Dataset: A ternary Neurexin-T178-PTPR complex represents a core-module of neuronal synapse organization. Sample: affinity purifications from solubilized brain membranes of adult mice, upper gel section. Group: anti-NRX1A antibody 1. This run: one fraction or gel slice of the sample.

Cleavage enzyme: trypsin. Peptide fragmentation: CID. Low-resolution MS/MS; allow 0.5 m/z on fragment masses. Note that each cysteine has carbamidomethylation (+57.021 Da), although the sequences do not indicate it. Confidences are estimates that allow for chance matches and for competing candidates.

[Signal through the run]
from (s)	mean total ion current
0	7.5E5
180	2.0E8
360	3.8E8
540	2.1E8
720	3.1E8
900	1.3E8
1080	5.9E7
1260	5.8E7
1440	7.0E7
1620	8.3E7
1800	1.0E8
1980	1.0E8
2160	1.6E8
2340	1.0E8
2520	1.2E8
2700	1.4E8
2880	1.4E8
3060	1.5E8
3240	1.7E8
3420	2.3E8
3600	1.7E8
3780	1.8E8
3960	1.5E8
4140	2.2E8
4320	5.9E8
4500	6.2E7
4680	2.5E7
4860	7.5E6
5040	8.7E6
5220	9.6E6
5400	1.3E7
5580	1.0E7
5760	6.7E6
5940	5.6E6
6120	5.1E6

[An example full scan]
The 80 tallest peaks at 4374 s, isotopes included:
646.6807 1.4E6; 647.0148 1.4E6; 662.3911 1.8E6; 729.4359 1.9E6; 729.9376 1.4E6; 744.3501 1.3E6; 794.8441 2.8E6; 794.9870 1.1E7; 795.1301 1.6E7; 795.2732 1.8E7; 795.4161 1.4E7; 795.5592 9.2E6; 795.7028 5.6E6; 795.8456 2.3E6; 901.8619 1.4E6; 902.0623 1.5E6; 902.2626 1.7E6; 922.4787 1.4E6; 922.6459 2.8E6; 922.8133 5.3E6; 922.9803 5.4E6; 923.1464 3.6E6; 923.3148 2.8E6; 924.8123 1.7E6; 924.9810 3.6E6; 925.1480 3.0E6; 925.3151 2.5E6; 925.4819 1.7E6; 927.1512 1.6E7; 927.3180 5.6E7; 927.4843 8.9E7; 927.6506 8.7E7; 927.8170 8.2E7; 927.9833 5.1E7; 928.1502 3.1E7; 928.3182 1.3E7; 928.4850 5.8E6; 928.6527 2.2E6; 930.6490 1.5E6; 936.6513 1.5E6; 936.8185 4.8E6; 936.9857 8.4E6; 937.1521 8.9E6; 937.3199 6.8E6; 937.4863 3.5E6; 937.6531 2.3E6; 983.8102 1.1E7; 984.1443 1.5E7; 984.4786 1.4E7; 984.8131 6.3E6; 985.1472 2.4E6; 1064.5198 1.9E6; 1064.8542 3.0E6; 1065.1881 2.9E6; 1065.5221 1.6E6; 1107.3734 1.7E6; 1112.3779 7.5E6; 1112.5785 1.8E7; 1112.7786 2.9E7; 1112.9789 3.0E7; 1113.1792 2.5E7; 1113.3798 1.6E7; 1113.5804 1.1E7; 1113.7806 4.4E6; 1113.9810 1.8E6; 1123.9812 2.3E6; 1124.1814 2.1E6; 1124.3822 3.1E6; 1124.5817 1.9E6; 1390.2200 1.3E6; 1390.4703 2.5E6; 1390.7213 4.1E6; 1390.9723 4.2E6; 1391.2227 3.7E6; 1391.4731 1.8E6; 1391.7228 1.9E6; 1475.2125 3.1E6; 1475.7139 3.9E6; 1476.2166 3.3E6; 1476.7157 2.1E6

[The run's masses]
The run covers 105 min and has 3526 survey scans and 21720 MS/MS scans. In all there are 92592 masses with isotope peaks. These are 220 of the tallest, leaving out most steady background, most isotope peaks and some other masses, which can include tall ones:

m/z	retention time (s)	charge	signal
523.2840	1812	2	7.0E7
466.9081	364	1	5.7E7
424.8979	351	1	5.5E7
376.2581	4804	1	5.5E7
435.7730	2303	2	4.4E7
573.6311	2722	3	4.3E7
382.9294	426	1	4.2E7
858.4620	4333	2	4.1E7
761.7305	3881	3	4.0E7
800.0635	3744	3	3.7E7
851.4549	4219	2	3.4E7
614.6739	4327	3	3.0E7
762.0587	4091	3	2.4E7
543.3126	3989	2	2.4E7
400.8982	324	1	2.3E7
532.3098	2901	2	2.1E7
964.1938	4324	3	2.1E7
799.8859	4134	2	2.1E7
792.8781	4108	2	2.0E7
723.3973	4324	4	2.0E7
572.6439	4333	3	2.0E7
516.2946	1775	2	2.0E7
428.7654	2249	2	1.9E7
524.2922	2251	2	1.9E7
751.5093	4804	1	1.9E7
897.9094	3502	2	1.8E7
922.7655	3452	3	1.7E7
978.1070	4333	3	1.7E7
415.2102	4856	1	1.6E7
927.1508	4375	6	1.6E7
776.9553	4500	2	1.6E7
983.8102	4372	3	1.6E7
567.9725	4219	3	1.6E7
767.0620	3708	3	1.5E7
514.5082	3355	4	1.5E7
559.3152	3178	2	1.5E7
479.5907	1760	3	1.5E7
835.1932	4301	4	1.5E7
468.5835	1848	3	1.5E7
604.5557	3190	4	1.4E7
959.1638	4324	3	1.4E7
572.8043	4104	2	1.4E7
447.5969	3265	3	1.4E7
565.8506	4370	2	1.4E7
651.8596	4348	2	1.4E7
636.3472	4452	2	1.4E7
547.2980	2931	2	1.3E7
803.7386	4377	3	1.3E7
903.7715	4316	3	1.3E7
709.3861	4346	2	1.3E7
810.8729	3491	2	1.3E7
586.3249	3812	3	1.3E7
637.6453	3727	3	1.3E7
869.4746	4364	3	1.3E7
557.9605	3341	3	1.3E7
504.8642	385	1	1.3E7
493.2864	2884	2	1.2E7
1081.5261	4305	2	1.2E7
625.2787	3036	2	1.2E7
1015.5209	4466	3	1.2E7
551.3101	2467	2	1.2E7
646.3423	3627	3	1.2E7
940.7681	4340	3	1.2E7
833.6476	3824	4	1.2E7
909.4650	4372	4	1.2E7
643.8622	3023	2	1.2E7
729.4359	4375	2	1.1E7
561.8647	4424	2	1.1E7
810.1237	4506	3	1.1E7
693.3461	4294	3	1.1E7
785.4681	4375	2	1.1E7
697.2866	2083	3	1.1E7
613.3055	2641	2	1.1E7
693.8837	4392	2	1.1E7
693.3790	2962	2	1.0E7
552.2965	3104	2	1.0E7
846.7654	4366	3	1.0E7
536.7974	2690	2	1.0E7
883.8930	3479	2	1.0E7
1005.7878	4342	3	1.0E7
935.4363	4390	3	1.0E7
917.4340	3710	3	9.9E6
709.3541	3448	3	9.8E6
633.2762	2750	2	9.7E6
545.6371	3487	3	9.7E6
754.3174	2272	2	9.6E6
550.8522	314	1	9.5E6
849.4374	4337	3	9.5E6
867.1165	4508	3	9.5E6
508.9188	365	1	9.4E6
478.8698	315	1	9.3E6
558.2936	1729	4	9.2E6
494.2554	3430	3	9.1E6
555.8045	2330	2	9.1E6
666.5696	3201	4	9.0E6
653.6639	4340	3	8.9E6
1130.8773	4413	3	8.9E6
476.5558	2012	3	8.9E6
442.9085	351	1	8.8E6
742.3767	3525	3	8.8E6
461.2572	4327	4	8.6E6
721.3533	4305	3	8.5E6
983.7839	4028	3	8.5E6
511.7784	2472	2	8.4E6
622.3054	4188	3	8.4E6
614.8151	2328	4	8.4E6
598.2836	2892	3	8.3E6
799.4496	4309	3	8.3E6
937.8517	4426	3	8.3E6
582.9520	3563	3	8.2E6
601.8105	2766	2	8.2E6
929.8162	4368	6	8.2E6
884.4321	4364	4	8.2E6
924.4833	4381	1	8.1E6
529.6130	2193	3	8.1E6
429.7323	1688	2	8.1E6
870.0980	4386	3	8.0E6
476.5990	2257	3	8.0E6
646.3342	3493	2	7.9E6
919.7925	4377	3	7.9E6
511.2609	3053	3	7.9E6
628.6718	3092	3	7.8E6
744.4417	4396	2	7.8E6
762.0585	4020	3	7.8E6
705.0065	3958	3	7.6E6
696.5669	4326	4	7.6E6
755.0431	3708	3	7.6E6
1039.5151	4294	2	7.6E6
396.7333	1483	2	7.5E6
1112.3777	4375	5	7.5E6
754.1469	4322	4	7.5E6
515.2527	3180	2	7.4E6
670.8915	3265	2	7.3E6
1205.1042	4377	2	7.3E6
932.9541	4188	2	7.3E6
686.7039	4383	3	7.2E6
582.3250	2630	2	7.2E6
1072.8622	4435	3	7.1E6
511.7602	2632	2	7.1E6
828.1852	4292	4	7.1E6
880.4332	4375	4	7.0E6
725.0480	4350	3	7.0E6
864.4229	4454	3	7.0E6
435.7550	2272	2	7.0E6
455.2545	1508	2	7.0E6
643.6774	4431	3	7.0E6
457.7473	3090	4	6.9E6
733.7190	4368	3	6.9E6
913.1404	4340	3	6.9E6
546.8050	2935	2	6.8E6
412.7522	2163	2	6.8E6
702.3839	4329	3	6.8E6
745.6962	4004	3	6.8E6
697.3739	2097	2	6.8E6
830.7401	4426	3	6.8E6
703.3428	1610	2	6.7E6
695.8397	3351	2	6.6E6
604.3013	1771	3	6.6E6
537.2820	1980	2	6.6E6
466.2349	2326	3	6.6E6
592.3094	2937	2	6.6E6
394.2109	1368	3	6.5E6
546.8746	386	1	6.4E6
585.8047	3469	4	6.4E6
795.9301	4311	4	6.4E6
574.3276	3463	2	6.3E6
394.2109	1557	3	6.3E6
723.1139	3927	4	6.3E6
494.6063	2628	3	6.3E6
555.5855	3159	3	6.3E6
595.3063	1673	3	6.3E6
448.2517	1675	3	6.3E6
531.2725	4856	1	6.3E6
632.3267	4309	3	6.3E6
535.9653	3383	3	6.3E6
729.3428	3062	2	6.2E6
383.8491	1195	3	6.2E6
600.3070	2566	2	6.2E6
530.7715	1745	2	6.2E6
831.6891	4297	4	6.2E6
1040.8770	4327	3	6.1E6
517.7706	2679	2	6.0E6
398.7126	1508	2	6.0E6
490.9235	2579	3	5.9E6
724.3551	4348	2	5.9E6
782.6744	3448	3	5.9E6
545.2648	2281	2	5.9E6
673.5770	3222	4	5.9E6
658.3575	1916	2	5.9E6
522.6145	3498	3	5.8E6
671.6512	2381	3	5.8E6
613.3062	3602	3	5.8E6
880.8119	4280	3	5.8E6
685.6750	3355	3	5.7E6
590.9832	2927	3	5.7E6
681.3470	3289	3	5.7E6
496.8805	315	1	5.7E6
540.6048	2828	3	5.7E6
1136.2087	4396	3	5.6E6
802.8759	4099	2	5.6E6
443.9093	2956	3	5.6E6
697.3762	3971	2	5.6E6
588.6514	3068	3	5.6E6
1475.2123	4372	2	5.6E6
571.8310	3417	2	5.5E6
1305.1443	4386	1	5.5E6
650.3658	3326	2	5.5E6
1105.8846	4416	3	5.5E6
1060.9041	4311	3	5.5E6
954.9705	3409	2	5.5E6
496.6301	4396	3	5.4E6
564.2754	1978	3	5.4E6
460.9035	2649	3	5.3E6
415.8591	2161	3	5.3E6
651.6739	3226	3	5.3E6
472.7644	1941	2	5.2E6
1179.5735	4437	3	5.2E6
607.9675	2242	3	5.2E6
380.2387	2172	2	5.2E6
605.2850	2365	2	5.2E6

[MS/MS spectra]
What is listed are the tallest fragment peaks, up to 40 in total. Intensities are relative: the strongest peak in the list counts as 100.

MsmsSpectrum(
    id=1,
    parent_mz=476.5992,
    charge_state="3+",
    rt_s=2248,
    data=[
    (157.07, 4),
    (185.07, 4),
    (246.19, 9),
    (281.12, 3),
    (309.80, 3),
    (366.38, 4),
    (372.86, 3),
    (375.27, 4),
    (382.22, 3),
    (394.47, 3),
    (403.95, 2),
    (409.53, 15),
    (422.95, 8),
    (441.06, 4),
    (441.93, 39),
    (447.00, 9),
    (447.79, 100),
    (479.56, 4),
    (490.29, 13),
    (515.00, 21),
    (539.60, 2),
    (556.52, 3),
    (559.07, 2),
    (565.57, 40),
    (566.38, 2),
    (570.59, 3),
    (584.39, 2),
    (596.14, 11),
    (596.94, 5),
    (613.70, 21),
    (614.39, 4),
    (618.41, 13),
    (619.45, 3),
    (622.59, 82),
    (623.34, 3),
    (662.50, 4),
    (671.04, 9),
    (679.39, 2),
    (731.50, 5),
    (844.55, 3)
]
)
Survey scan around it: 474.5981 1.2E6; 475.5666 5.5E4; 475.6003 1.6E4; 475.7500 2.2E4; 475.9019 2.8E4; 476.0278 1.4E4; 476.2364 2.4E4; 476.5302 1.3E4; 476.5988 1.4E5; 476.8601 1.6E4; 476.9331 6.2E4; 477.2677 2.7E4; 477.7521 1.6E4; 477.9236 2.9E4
Assignment: SPNTAILIKDEAR
Confidence: 99%
Next best: none
Source protein: SRC kinase signaling inhibitor 1 (Srcin1, Q9QWI6)
Peak annotations: 447.79 = y12^3+ | 622.59 = y11^2+ | 565.57 = y10^2+ | 515.00 = y9^2+ | 490.29 = y4 | 618.41 = y5 | 671.04 = y12^2+ | 246.19 = y2 | 422.95 = y7^2+ | 731.50 = y6 | 479.56 = y8^2+ | 366.38 = y6^2+ | 185.07 = b2 | 375.27 = y3 | 309.80 = y5^2+ | 619.45 = y5 isotope | 844.55 = y7 | 281.12 = b3-H2O | 382.22 = b4-H2O | 584.39 = b6 | 679.39 = b7-H2O

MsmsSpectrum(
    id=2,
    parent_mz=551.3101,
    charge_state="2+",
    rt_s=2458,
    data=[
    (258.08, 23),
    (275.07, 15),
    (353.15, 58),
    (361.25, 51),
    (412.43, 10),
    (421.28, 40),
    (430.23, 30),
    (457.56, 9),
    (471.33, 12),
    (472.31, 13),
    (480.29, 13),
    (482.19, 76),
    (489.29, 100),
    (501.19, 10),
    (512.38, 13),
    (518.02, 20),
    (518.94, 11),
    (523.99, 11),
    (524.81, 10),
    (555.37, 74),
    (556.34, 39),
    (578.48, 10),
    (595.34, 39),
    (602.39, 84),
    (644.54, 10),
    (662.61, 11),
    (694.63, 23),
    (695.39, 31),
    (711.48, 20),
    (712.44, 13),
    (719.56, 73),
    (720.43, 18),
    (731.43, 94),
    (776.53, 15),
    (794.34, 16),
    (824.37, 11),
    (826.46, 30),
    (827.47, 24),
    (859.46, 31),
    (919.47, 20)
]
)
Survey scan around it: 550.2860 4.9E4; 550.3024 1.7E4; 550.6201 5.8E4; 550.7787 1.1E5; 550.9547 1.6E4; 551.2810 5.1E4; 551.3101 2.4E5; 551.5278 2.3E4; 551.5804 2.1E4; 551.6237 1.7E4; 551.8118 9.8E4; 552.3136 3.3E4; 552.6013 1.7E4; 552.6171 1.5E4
Assignment: ELQELQTIK
Confidence: 99%
Next best: none
Source protein: Protein bassoon (Bsn, O88737)
Peak annotations: 489.29 = y4 | 731.43 = y6 | 602.39 = y5 | 482.19 = b4-H2O | 353.15 = b3-H2O | 361.25 = y3 | 595.34 = b5-H2O | 859.46 = y7 | 430.23 = y7^2+ | 472.31 = y4-NH3 | 471.33 = y4-H2O | 824.37 = b7-H2O

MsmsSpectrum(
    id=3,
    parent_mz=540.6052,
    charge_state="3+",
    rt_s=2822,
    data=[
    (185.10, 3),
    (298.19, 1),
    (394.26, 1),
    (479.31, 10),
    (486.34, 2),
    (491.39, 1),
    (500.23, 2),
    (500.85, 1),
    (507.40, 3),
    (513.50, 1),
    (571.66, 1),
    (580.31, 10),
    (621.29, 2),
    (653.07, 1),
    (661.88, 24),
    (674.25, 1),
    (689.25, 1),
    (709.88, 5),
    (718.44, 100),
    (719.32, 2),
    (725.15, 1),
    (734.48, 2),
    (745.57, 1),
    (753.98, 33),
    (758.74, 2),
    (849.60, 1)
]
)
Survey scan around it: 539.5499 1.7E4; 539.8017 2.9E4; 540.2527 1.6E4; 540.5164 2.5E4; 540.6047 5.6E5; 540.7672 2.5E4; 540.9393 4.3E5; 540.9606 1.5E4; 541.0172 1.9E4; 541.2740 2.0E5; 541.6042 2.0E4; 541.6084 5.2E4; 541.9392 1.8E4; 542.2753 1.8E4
Assignment: IALYCHQLNICSK
Confidence: 99%
Next best: none
Source protein: Catenin alpha-2 (Ctnna2, Q61301) (or a close relative)
Peak annotations: 718.44 = y11^2+ | 753.98 = y12^2+ | 661.88 = y10^2+ | 580.31 = y9^2+ | 479.31 = y11^3+ | 185.10 = b2 | 507.40 = y4 | 734.48 = y6

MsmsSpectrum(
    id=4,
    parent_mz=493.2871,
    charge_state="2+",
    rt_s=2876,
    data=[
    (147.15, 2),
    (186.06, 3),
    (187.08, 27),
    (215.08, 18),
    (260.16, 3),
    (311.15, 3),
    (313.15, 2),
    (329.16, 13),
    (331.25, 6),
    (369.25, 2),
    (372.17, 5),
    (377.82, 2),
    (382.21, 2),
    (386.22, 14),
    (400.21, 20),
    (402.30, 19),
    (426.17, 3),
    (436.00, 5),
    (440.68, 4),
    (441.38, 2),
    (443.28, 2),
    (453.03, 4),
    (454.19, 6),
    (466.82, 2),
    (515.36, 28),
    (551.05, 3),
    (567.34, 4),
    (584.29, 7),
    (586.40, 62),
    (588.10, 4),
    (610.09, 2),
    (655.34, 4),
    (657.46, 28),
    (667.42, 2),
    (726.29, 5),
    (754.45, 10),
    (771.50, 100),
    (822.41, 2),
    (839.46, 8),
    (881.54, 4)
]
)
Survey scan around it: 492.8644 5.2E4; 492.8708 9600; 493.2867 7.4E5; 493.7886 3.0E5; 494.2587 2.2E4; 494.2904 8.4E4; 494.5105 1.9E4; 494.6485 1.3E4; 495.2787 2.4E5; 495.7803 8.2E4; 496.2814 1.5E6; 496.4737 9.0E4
Assignment: DVNAAIAAIK
Confidence: 99%
Next best: none
Source protein: Tubulin alpha-4A chain (Tuba4a, P68368)
Peak annotations: 771.50 = y8 | 586.40 = y6 | 657.46 = y7 | 515.36 = y5 | 187.08 = a2 | 400.21 = b4 | 402.30 = y4 | 215.08 = b2 | 386.22 = y8^2+ | 329.16 = b3 | 754.45 = y8-NH3 | 839.46 = b9 | 584.29 = b6 | 454.19 = b5-NH3 | 331.25 = y3 | 436.00 = y9^2+ | 726.29 = b8 | 372.17 = a4 | 655.34 = b7 | 567.34 = b6-NH3 | 260.16 = y2 | 311.15 = b3-H2O | 822.41 = b9-NH3 | 147.15 = y1 | 313.15 = y3-H2O | 382.21 = b4-H2O

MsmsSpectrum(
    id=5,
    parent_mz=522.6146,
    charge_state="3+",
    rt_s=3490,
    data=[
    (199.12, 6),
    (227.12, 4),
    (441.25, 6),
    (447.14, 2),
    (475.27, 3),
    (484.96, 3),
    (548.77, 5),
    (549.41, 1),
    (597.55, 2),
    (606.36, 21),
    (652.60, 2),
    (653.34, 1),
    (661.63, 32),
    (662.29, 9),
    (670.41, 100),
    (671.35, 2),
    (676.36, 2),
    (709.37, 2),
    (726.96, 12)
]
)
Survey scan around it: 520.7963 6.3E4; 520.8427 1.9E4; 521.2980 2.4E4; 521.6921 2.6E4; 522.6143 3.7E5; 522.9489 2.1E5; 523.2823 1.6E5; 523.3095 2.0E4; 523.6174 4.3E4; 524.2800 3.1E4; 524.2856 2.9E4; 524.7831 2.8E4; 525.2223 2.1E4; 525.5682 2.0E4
Assignment: LLQDFFNGKELNK
Confidence: 99%
Next best: none
Source protein: Heat shock cognate 71 kDa protein (Hspa8, P63017) (or a close relative)
Peak annotations: 670.41 = y11^2+ | 606.36 = y10^2+ | 726.96 = y12^2+ | 662.29 = y11-NH3^2+ | 199.12 = a2 | 548.77 = y9^2+ | 227.12 = b2 | 484.96 = y12^3+ | 475.27 = y8^2+

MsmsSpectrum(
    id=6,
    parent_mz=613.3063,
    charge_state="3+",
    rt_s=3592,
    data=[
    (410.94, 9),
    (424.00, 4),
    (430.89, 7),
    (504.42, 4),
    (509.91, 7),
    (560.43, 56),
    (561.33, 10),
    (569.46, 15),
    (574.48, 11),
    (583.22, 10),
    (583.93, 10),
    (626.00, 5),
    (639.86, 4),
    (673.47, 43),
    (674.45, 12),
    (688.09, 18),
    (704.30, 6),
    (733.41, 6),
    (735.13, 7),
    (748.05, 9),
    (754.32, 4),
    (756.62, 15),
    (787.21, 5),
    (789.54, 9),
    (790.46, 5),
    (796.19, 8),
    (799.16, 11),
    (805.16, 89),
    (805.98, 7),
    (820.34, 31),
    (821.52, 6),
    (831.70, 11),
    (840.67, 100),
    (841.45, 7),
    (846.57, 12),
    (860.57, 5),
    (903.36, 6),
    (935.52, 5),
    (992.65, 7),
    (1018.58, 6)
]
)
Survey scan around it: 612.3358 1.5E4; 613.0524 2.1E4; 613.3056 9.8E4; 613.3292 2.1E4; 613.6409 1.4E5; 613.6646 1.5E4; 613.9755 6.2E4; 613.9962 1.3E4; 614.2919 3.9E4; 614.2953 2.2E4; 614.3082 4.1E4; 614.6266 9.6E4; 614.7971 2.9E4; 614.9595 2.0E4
Assignment: SAAPHPGDIGDFINEGLK
Confidence: 99%
Next best: none
Source protein: Cadherin-2 (Cdh2, P15116)
Peak annotations: 840.67 = y16^2+ | 805.16 = y15^2+ | 560.43 = y5 | 673.47 = y6 | 688.09 = y13^2+ or b14-H2O^2+ | 756.62 = y14^2+ | 674.45 = y6 isotope | 846.57 = b9 or b17^2+ | 574.48 = b12-H2O^2+ | 831.70 = y16-H2O^2+ | 583.22 = b12^2+ | 410.94 = y7^2+ | 796.19 = y15-H2O^2+ | 509.91 = b11^2+ | 992.65 = y9 | 733.41 = b8 | 1018.58 = b11 | 935.52 = y8 | 424.00 = b9^2+

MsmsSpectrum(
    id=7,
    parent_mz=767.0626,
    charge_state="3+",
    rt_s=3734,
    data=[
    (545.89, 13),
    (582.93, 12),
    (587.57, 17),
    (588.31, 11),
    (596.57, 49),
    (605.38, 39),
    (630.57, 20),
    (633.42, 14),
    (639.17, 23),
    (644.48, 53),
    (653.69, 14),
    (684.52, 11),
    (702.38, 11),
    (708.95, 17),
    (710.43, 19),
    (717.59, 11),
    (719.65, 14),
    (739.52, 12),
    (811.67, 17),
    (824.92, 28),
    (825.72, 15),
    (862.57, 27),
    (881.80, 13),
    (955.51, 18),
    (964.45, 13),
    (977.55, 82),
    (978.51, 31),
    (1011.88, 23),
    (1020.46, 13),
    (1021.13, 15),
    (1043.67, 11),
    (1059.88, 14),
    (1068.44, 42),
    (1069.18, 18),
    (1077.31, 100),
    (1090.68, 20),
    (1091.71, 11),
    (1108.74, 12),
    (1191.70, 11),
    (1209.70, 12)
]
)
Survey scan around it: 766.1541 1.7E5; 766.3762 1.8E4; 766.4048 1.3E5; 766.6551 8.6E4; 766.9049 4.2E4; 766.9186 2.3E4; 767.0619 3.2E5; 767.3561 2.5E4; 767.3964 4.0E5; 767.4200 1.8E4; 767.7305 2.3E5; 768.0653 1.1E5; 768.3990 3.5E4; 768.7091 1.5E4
Assignment: IITHPNFNGNTLDNDIM(+15.99)LIK
Confidence: 90%
Next best: none
Source protein: Trypsin (P00761, Sus scrofa), a common contaminant
Peak annotations: 1077.31 = b19^2+ | 977.55 = y8 | 644.48 = y11-H2O^2+ | 596.57 = y10^2+ | 605.38 = b11^2+ | 978.51 = y8 isotope | 862.57 = y7 | 1090.68 = y9 | 710.43 = b13-H2O^2+ | 719.65 = b13^2+ | 633.42 = y5 | 964.45 = b17^2+ | 1020.46 = b18^2+ | 545.89 = y9^2+ or b10-H2O^2+ | 1209.70 = b11 | 1108.74 = b10 | 1091.71 = y9 isotope | 1191.70 = y10

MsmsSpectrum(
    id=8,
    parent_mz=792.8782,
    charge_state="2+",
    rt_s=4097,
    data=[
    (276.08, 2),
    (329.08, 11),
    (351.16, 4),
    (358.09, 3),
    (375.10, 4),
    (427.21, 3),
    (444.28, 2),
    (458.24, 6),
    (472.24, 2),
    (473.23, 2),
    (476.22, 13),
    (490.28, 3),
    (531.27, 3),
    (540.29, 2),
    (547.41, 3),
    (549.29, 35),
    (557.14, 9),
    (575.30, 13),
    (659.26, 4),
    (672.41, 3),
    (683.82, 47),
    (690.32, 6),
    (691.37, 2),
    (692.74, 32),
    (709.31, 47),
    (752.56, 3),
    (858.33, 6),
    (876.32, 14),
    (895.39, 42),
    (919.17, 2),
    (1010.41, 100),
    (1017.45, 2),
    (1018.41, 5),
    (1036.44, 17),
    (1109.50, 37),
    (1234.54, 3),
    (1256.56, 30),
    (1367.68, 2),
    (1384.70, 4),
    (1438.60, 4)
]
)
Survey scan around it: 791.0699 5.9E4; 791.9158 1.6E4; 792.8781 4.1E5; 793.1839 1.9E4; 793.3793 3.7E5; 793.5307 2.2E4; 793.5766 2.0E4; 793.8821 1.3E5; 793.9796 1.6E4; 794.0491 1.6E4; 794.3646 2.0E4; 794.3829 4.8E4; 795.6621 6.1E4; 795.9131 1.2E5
Assignment: SIQFVDWCPTGFK
Confidence: 99%
Next best: none
Source protein: Tubulin alpha-1B chain (Tuba1b, P05213) (or a close relative)
Peak annotations: 1010.41 = y8 | 683.82 = y11-H2O^2+ | 709.31 = y6 | 895.39 = y7 | 1109.50 = y9 | 549.29 = y5 | 692.74 = y11^2+ | 1256.56 = y10 | 1036.44 = b8 | 876.32 = b7 | 476.22 = b4 | 575.30 = b5 | 329.08 = b3 | 557.14 = b5-H2O | 858.33 = b7-H2O | 690.32 = b6 | 458.24 = b4-H2O | 1018.41 = b8-H2O | 1438.60 = b12 | 1384.70 = y11 | 351.16 = y3 | 672.41 = b6-H2O | 1234.54 = b10 | 547.41 = a5 | 531.27 = y5-H2O | 1367.68 = y11-NH3 | 276.08 = y2-H2O

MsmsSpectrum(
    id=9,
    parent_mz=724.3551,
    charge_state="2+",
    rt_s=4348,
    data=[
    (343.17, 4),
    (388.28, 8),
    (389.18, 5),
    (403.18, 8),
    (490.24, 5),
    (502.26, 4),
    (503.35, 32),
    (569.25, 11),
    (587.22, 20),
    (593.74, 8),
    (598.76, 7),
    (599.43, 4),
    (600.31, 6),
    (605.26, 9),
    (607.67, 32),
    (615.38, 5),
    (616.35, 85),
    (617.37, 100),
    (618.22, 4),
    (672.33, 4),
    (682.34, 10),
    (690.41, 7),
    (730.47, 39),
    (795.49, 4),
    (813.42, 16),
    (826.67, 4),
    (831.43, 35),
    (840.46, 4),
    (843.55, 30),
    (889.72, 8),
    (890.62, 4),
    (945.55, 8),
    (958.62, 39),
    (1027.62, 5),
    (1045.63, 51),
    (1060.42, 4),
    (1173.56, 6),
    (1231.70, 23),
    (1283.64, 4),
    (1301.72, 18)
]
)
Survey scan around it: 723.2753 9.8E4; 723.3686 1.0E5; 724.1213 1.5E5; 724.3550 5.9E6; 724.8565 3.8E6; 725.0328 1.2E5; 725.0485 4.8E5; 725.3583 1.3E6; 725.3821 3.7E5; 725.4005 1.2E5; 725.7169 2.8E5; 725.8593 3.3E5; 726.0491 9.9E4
Assignment: SEWSDLLNDLQK
Confidence: 99%
Next best: none
Source protein: ATP-dependent 6-phosphofructokinase, muscle type (Pfkm, P47857)
Peak annotations: 617.37 = y5 | 616.35 = y10^2+ | 1045.63 = y9 | 730.47 = y6 | 958.62 = y8 | 831.43 = b7 | 503.35 = y4 | 843.55 = y7 | 1231.70 = y10 | 587.22 = b5-H2O | 1301.72 = b11 | 813.42 = b7-H2O | 605.26 = b5 | 388.28 = y3 | 945.55 = b8 | 403.18 = b3 | 690.41 = a6 | 1173.56 = b10 | 600.31 = y5-NH3 | 490.24 = b4 | 1027.62 = y9-H2O | 1060.42 = b9 | 1283.64 = b11-H2O | 618.22 = y5 isotope | 599.43 = y5-H2O

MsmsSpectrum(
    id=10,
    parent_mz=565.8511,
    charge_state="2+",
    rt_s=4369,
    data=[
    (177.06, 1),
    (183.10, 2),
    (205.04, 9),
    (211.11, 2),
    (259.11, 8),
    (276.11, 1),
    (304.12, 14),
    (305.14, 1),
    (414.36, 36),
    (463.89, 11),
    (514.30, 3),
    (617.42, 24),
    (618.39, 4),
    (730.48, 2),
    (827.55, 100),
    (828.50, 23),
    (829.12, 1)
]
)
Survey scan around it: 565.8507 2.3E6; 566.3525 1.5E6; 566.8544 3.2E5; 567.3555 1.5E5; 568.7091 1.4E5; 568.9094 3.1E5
Assignment: FGVPIPIFIK
Confidence: 90%
Next best: none
Source protein: Protein turtle homolog B (Igsf9b, E9PZ19)
Peak annotations: 827.55 = y7 | 414.36 = y7^2+ | 617.42 = y5 | 828.50 = y7 isotope | 304.12 = b3 | 463.89 = y8^2+ | 205.04 = b2 | 618.39 = y5 isotope | 514.30 = b5 | 730.48 = y6 | 177.06 = a2 | 276.11 = a3

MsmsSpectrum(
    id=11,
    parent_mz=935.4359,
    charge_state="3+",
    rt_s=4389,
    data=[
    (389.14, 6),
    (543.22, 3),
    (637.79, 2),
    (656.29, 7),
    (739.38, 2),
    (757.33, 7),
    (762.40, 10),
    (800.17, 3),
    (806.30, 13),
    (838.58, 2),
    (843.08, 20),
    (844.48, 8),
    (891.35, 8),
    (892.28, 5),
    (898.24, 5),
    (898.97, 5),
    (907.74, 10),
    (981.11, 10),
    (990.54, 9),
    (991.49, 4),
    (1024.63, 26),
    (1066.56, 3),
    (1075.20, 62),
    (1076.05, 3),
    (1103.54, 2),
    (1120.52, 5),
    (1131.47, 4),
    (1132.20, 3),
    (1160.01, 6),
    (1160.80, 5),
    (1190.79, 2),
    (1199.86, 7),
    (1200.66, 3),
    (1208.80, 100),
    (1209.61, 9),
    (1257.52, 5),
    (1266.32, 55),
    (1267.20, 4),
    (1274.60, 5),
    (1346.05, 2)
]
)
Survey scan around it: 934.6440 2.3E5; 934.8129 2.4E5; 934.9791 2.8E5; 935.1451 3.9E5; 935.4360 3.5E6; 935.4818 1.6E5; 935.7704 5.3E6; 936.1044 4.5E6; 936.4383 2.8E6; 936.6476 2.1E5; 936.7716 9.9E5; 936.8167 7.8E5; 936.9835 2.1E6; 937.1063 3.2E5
Assignment: ICDPGLTSFEPEALGNLVEGMDFHR
Confidence: 99%
Next best: none
Source protein: Calcium/calmodulin-dependent protein kinase type II subunit beta (Camk2b, P28652)
Peak annotations: 1208.80 = y22^2+ | 1075.20 = y19^2+ | 1266.32 = y23^2+ | 1024.63 = y18^2+ | 843.08 = y15^2+ | 806.30 = y22^3+ | 907.74 = y16^2+ or b17^2+ | 981.11 = y17^2+ | 762.40 = y6 | 990.54 = y8 | 891.35 = y7 | 844.48 = b8 | 656.29 = b6 | 757.33 = b7 | 1160.01 = y21^2+ | 389.14 = b3 | 1120.52 = b10 | 892.28 = y7 isotope | 1274.60 = y11 | 991.49 = b9 | 1131.47 = y20^2+ | 543.22 = b5 | 1346.05 = y24^2+ | 1103.54 = y9 | 739.38 = b7-H2O | 637.79 = y11^2+

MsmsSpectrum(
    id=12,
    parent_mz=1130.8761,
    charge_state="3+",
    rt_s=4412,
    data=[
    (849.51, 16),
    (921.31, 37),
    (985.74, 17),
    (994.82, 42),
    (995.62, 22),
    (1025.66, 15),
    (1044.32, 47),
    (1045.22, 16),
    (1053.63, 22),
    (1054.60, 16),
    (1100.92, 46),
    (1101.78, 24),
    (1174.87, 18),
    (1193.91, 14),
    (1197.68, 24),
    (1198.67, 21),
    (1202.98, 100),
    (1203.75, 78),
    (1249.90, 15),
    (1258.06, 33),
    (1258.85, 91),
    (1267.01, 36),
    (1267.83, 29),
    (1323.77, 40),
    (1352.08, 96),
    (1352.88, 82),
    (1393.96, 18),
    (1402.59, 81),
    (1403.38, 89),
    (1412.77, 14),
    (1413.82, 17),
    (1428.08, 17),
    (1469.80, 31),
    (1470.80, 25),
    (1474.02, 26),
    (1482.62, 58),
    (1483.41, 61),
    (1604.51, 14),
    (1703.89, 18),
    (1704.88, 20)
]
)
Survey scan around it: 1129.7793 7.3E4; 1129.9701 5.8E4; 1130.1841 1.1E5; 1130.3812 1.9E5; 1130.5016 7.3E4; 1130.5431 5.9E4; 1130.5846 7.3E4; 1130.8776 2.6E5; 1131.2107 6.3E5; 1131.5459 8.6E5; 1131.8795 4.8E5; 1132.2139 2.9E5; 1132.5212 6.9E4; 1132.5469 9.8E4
Assignment: LADQCTGLQGFLVFHSFGGGTGSGFTSLLMER
Confidence: 90%
Next best: none
Source protein: Tubulin alpha-1A chain (Tuba1a, P68369) (or a close relative)
Peak annotations: 1202.98 = y23^2+ | 1352.08 = y26^2+ | 1402.59 = y27^2+ | 1482.62 = y28^2+ | 1044.32 = y20^2+ | 1100.92 = y21^2+ | 994.82 = y19^2+ | 921.31 = y18^2+ | 1267.01 = y24^2+ | 1469.80 = y15 | 1470.80 = y15 isotope | 1197.68 = y11 | 1053.63 = y9 | 1198.67 = y11 isotope | 1704.88 = y17 isotope | 1703.89 = y17 | 985.74 = y19-H2O^2+ | 849.51 = y7 | 1054.60 = y9 isotope | 1412.77 = y14

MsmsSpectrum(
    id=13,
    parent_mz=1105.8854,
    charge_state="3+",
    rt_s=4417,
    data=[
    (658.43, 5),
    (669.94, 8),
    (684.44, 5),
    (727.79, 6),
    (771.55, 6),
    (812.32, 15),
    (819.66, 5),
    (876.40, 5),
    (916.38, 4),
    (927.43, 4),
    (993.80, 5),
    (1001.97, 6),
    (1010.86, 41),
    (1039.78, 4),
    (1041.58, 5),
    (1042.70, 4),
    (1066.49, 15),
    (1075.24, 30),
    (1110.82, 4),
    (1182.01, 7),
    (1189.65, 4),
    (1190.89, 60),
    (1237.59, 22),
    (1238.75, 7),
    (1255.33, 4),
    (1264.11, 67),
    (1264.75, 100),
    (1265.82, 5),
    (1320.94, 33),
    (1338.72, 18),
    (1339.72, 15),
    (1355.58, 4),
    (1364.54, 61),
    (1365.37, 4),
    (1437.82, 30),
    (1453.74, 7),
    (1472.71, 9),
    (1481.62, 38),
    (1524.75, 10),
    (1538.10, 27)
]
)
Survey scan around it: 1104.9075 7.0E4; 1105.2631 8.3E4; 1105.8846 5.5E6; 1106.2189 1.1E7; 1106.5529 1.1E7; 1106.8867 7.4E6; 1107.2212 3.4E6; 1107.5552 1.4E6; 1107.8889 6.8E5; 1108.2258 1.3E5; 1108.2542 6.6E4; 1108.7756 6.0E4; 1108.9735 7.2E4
Assignment: LQLSFSIFCAEPATLLADTPVNDGAWHSVR
Confidence: 99%
Next best: none
Source protein: Neurexin-1 (Nrxn1, Q9CS84)
Peak annotations: 1264.11 = y23^2+ | 1364.54 = y25^2+ | 1190.89 = y22^2+ | 1010.86 = y19^2+ | 1481.62 = y27^2+ | 1320.94 = y24^2+ | 1075.24 = y20^2+ | 1437.82 = y26^2+ | 1538.10 = y28^2+ | 1237.59 = y11 | 1338.72 = y12 | 1066.49 = y20-NH3^2+ or y20-H2O^2+ | 812.32 = y7 | 1339.72 = y12 isotope | 1524.75 = y14 | 669.94 = y12^2+ | 1453.74 = y13 | 1238.75 = y11 isotope | 771.55 = b7-H2O | 819.66 = y15^2+ | 658.43 = b6-H2O | 684.44 = y5 | 1041.58 = y9 | 927.43 = y8 | 1110.82 = y21^2+ | 1042.70 = y9 isotope

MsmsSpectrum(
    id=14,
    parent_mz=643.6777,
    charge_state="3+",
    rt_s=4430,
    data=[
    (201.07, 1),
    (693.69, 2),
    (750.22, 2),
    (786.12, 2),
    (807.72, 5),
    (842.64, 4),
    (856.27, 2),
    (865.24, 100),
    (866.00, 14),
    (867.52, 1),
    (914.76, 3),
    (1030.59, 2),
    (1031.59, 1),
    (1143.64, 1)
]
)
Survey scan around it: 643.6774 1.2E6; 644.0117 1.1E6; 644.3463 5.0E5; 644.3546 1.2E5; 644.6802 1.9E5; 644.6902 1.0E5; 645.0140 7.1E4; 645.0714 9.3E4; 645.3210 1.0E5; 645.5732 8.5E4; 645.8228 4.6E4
Assignment: TVDDLEIIYDELLHIK
Confidence: 99%
Next best: none
Source protein: Rap guanine nucleotide exchange factor 4 (Rapgef4, Q9EQZ6)
Peak annotations: 865.24 = y14^2+ | 807.72 = y13^2+ | 914.76 = y15^2+ | 750.22 = y12^2+ | 1030.59 = y8 | 201.07 = b2 | 867.52 = y7 | 1143.64 = y9 | 1031.59 = y8 isotope

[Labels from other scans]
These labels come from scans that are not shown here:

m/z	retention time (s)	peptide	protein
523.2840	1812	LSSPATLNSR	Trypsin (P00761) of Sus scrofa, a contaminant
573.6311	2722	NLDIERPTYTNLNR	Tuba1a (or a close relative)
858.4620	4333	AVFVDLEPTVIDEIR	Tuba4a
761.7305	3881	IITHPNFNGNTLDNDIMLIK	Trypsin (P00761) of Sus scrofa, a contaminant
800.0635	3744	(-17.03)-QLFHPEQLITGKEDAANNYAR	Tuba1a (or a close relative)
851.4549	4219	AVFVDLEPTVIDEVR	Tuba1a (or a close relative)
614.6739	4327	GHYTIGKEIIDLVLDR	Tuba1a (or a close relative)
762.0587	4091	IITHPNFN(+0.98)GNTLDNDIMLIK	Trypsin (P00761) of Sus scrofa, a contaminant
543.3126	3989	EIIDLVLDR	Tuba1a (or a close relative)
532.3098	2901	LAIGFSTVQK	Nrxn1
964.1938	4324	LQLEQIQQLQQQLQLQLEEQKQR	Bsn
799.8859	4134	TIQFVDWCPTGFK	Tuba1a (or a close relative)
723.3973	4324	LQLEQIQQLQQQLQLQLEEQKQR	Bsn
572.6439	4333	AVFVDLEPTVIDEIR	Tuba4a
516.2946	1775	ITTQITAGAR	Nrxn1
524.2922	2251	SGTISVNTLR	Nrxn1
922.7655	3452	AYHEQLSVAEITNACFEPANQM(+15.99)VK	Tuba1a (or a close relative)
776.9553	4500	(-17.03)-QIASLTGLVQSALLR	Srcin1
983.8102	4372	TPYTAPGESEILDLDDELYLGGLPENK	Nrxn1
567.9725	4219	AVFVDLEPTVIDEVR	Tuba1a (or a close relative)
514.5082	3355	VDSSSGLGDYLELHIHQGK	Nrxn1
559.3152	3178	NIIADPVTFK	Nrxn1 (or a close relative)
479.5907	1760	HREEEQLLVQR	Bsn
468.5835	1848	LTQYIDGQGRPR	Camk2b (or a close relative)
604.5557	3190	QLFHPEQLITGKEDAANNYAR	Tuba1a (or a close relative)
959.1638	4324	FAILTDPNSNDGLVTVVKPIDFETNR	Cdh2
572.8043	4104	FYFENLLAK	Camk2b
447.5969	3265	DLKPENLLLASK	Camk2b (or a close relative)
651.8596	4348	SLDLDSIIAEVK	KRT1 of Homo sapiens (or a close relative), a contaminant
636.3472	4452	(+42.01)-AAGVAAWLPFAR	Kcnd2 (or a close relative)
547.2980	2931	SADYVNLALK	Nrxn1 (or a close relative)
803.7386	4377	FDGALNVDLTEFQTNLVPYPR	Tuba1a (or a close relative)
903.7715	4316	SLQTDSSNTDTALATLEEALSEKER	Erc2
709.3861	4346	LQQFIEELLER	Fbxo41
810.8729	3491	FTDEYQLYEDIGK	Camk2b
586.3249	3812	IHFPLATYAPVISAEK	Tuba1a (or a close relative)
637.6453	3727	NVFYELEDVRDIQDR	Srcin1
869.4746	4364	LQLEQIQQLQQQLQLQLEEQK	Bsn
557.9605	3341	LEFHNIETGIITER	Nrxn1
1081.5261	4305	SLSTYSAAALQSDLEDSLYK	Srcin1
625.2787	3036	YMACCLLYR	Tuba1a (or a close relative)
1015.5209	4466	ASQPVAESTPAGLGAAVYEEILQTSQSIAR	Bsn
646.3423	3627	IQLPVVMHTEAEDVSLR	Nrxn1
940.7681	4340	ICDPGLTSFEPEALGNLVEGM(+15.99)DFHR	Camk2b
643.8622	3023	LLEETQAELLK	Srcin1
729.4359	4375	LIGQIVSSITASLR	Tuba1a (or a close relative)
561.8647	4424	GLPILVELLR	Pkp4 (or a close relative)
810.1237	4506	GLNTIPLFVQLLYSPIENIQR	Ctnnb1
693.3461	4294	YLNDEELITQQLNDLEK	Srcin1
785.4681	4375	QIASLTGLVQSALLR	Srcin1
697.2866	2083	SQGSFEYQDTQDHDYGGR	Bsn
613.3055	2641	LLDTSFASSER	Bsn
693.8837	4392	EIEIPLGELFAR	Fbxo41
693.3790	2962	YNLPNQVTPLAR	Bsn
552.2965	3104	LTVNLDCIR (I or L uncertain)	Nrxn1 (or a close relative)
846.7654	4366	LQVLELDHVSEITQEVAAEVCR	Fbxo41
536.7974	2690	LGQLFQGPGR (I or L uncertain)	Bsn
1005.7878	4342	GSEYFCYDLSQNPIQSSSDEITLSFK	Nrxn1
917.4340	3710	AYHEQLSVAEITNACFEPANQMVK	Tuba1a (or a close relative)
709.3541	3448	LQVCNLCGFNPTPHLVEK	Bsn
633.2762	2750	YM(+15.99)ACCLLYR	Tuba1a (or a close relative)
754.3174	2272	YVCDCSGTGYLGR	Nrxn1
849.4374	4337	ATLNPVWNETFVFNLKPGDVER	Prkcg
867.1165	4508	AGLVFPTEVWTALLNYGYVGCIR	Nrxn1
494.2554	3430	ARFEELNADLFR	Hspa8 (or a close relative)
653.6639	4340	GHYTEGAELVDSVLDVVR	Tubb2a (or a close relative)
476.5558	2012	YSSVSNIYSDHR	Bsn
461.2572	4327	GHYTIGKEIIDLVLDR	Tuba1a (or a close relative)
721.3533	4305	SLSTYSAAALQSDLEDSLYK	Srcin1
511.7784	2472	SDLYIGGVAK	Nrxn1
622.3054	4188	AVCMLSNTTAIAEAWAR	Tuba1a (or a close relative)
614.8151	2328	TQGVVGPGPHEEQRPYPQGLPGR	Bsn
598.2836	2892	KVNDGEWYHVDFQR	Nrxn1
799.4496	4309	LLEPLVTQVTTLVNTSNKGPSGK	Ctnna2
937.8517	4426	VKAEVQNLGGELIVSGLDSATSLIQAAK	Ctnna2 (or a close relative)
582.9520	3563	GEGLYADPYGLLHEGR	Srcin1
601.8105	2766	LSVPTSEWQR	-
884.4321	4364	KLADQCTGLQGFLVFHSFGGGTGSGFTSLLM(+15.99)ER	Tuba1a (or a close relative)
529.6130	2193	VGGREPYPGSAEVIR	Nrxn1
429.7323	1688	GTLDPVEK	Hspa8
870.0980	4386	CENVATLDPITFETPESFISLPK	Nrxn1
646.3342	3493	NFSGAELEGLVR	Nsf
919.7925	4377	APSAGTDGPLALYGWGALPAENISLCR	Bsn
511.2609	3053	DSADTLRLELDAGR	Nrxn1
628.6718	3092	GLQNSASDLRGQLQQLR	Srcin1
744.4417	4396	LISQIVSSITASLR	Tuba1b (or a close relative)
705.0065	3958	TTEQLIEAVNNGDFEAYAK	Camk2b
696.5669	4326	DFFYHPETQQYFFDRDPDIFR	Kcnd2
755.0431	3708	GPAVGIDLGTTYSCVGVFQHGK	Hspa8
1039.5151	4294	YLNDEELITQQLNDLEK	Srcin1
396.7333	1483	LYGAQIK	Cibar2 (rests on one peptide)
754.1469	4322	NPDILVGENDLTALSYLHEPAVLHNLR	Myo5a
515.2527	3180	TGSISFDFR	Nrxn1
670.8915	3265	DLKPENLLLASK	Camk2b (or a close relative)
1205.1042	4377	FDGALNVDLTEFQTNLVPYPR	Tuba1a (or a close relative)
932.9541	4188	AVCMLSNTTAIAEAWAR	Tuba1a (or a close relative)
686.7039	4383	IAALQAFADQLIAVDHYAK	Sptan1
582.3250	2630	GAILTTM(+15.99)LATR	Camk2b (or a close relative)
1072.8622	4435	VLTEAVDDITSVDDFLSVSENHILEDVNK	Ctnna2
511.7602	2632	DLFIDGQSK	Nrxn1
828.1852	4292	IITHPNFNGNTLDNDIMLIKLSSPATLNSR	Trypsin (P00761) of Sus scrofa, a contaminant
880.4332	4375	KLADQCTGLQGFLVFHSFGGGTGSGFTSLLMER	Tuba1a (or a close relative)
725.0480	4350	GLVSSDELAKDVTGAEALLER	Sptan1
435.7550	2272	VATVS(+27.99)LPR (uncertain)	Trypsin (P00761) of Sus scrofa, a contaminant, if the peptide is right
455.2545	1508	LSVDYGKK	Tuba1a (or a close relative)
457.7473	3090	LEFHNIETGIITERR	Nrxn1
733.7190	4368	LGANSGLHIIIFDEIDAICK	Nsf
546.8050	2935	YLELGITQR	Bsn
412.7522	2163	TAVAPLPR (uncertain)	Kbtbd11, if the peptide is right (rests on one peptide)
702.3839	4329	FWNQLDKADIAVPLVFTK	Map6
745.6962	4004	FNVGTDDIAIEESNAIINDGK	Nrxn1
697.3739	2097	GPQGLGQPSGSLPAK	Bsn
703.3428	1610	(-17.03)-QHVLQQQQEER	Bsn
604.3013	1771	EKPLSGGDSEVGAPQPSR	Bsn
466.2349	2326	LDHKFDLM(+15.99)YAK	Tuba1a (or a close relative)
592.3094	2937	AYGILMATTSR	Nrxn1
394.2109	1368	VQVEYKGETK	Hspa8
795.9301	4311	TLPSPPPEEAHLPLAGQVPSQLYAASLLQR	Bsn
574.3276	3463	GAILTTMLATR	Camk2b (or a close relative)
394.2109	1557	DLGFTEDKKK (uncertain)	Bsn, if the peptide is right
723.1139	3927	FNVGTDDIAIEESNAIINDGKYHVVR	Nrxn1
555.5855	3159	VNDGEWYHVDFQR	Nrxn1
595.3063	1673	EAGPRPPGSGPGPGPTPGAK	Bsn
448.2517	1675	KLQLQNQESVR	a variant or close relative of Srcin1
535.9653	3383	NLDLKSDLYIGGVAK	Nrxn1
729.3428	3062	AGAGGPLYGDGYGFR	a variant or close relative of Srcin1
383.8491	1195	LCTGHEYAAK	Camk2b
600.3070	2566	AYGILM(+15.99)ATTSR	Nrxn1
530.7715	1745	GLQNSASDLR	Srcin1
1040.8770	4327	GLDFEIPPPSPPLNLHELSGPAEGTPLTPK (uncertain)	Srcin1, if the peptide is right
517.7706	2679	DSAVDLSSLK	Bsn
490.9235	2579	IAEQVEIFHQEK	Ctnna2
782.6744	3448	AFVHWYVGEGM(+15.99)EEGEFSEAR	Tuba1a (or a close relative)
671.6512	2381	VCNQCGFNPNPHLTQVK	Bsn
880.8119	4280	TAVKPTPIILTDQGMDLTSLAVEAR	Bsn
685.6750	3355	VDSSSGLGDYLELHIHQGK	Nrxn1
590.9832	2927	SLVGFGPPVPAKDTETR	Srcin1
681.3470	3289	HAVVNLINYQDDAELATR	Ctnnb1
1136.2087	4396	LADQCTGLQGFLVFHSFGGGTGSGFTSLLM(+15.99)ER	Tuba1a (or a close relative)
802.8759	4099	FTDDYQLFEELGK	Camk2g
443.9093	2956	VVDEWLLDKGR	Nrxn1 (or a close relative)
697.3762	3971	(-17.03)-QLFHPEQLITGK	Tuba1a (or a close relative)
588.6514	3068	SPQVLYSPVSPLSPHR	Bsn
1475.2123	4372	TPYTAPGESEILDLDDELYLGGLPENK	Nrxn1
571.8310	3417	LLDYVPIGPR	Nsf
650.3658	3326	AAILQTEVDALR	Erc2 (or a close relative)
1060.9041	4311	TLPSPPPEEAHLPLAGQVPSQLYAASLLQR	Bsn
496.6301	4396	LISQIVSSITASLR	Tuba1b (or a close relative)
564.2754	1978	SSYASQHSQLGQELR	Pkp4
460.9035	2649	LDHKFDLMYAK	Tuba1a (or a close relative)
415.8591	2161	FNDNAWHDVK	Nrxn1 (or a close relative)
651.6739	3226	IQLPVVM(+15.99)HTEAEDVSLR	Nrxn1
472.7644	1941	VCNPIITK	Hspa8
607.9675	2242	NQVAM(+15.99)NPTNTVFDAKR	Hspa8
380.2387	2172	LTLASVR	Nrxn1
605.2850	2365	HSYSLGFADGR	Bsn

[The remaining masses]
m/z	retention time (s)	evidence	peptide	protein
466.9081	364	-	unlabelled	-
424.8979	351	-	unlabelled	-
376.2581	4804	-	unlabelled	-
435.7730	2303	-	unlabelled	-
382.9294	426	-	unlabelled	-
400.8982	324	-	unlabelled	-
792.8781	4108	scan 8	SIQFVDWCPTGFK	Tuba1b (or a close relative)
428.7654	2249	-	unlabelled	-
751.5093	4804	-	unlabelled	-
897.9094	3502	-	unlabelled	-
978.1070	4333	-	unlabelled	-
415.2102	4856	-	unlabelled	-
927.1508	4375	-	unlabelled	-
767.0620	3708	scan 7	IITHPNFNGNTLDNDIM(+15.99)LIK	Trypsin (P00761) of Sus scrofa, a contaminant
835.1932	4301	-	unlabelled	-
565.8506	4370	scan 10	FGVPIPIFIK	Igsf9b
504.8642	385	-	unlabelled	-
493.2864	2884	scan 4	DVNAAIAAIK	Tuba4a
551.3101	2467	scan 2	ELQELQTIK	Bsn
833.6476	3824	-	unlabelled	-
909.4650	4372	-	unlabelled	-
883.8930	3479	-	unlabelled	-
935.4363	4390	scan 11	ICDPGLTSFEPEALGNLVEGMDFHR	Camk2b
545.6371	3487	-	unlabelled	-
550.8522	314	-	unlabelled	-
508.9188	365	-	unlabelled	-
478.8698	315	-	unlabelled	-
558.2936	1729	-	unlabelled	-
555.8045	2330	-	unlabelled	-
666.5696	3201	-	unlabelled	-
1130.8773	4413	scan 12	LADQCTGLQGFLVFHSFGGGTGSGFTSLLMER	Tuba1a (or a close relative)
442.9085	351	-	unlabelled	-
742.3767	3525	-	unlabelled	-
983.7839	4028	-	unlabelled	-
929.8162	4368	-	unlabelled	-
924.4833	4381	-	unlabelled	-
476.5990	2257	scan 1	SPNTAILIKDEAR	Srcin1
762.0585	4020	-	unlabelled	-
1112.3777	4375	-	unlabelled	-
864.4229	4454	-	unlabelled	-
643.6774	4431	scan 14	TVDDLEIIYDELLHIK	Rapgef4
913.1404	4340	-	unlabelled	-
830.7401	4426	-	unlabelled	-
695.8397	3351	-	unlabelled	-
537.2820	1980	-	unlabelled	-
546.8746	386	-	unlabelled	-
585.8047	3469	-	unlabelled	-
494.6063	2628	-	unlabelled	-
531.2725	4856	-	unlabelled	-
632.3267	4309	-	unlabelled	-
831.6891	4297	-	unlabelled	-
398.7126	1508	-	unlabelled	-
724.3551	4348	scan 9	SEWSDLLNDLQK	Pfkm
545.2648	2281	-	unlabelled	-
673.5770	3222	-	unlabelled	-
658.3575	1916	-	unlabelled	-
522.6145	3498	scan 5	LLQDFFNGKELNK	Hspa8 (or a close relative)
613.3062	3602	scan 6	SAAPHPGDIGDFINEGLK	Cdh2
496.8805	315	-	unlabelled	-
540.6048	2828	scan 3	IALYCHQLNICSK	Ctnna2 (or a close relative)
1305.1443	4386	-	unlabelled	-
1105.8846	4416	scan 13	LQLSFSIFCAEPATLLADTPVNDGAWHSVR	Nrxn1
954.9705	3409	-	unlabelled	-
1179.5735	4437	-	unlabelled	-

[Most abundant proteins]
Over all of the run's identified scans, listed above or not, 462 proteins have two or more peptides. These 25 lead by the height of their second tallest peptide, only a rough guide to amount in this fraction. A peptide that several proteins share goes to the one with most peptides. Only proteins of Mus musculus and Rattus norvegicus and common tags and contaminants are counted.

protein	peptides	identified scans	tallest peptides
Trypsin (P00761, Sus scrofa), a common contaminant	15	157	9.7E7 9.6E7 7.0E7
Tubulin alpha-1A chain (Tuba1a, P68369) (or a close relative)	45	249	4.3E7 3.7E7 3.7E7
Neurexin-1 (Nrxn1, Q9CS84)	88	271	2.1E7 2.0E7 1.9E7
Protein bassoon (Bsn, O88737)	222	461	2.1E7 1.5E7 1.3E7
Calcium/calmodulin-dependent protein kinase type II subunit beta (Camk2b, P28652)	38	87	1.5E7 1.4E7 1.4E7
SRC kinase signaling inhibitor 1 (Srcin1, Q9QWI6)	110	198	1.6E7 1.3E7 1.2E7
Heat shock cognate 71 kDa protein (Hspa8, P63017)	46	108	1.6E7 1.3E7 1.2E7
Tubulin alpha-4A chain (Tuba4a, P68368)	10	18	4.1E7 1.2E7 8.0E6
F-box only protein 41 (Fbxo41, Q6NS60)	45	70	1.3E7 1.1E7 1.0E7
Tubulin alpha-1B chain (Tuba1b, P05213) (or a close relative)	4	24	2.0E7 7.8E6 2.2E6
A-type voltage-gated potassium channel KCND2 (Kcnd2, Q9Z0V2)	24	43	1.4E7 7.6E6 4.2E6
Catenin alpha-2 (Ctnna2, Q61301)	70	122	8.3E6 7.1E6 5.9E6
Spectrin alpha chain, non-erythrocytic 1 (Sptan1, P16546)	163	220	7.2E6 7.0E6 5.0E6
Vesicle-fusing ATPase (Nsf, P46460)	67	114	7.9E6 6.9E6 5.9E6
Catenin beta-1 (Ctnnb1, Q02248)	38	74	1.1E7 6.0E6 5.7E6
Cadherin-2 (Cdh2, P15116)	19	33	1.4E7 5.8E6 2.2E6
ERC protein 2 (Erc2, Q6PH08)	83	125	1.3E7 5.5E6 3.9E6
Plakophilin-4 (Pkp4, Q68FH0)	73	115	1.1E7 5.4E6 4.6E6
Unconventional myosin-Va (Myo5a, Q99104)	112	172	7.5E6 4.8E6 4.0E6
ATP-dependent 6-phosphofructokinase, muscle type (Pfkm, P47857)	35	60	5.9E6 4.6E6 2.7E6
Keratin, type II cytoskeletal 1 (KRT1, P04264, Homo sapiens), a common contaminant	40	50	1.4E7 4.5E6 4.1E6
AP-2 complex subunit beta (Ap2b1, Q9DBG3)	58	83	5.1E6 4.3E6 4.2E6
Tubulin beta-2A chain (Tubb2a, Q7TMM9)	24	44	8.9E6 4.3E6 3.9E6
AP-2 complex subunit alpha-1 (Ap2a1, P17426)	57	82	4.5E6 4.2E6 3.9E6
IQ motif and SEC7 domain-containing protein 1 (Iqsec1, Q8R0S2)	46	61	4.6E6 4.2E6 3.4E6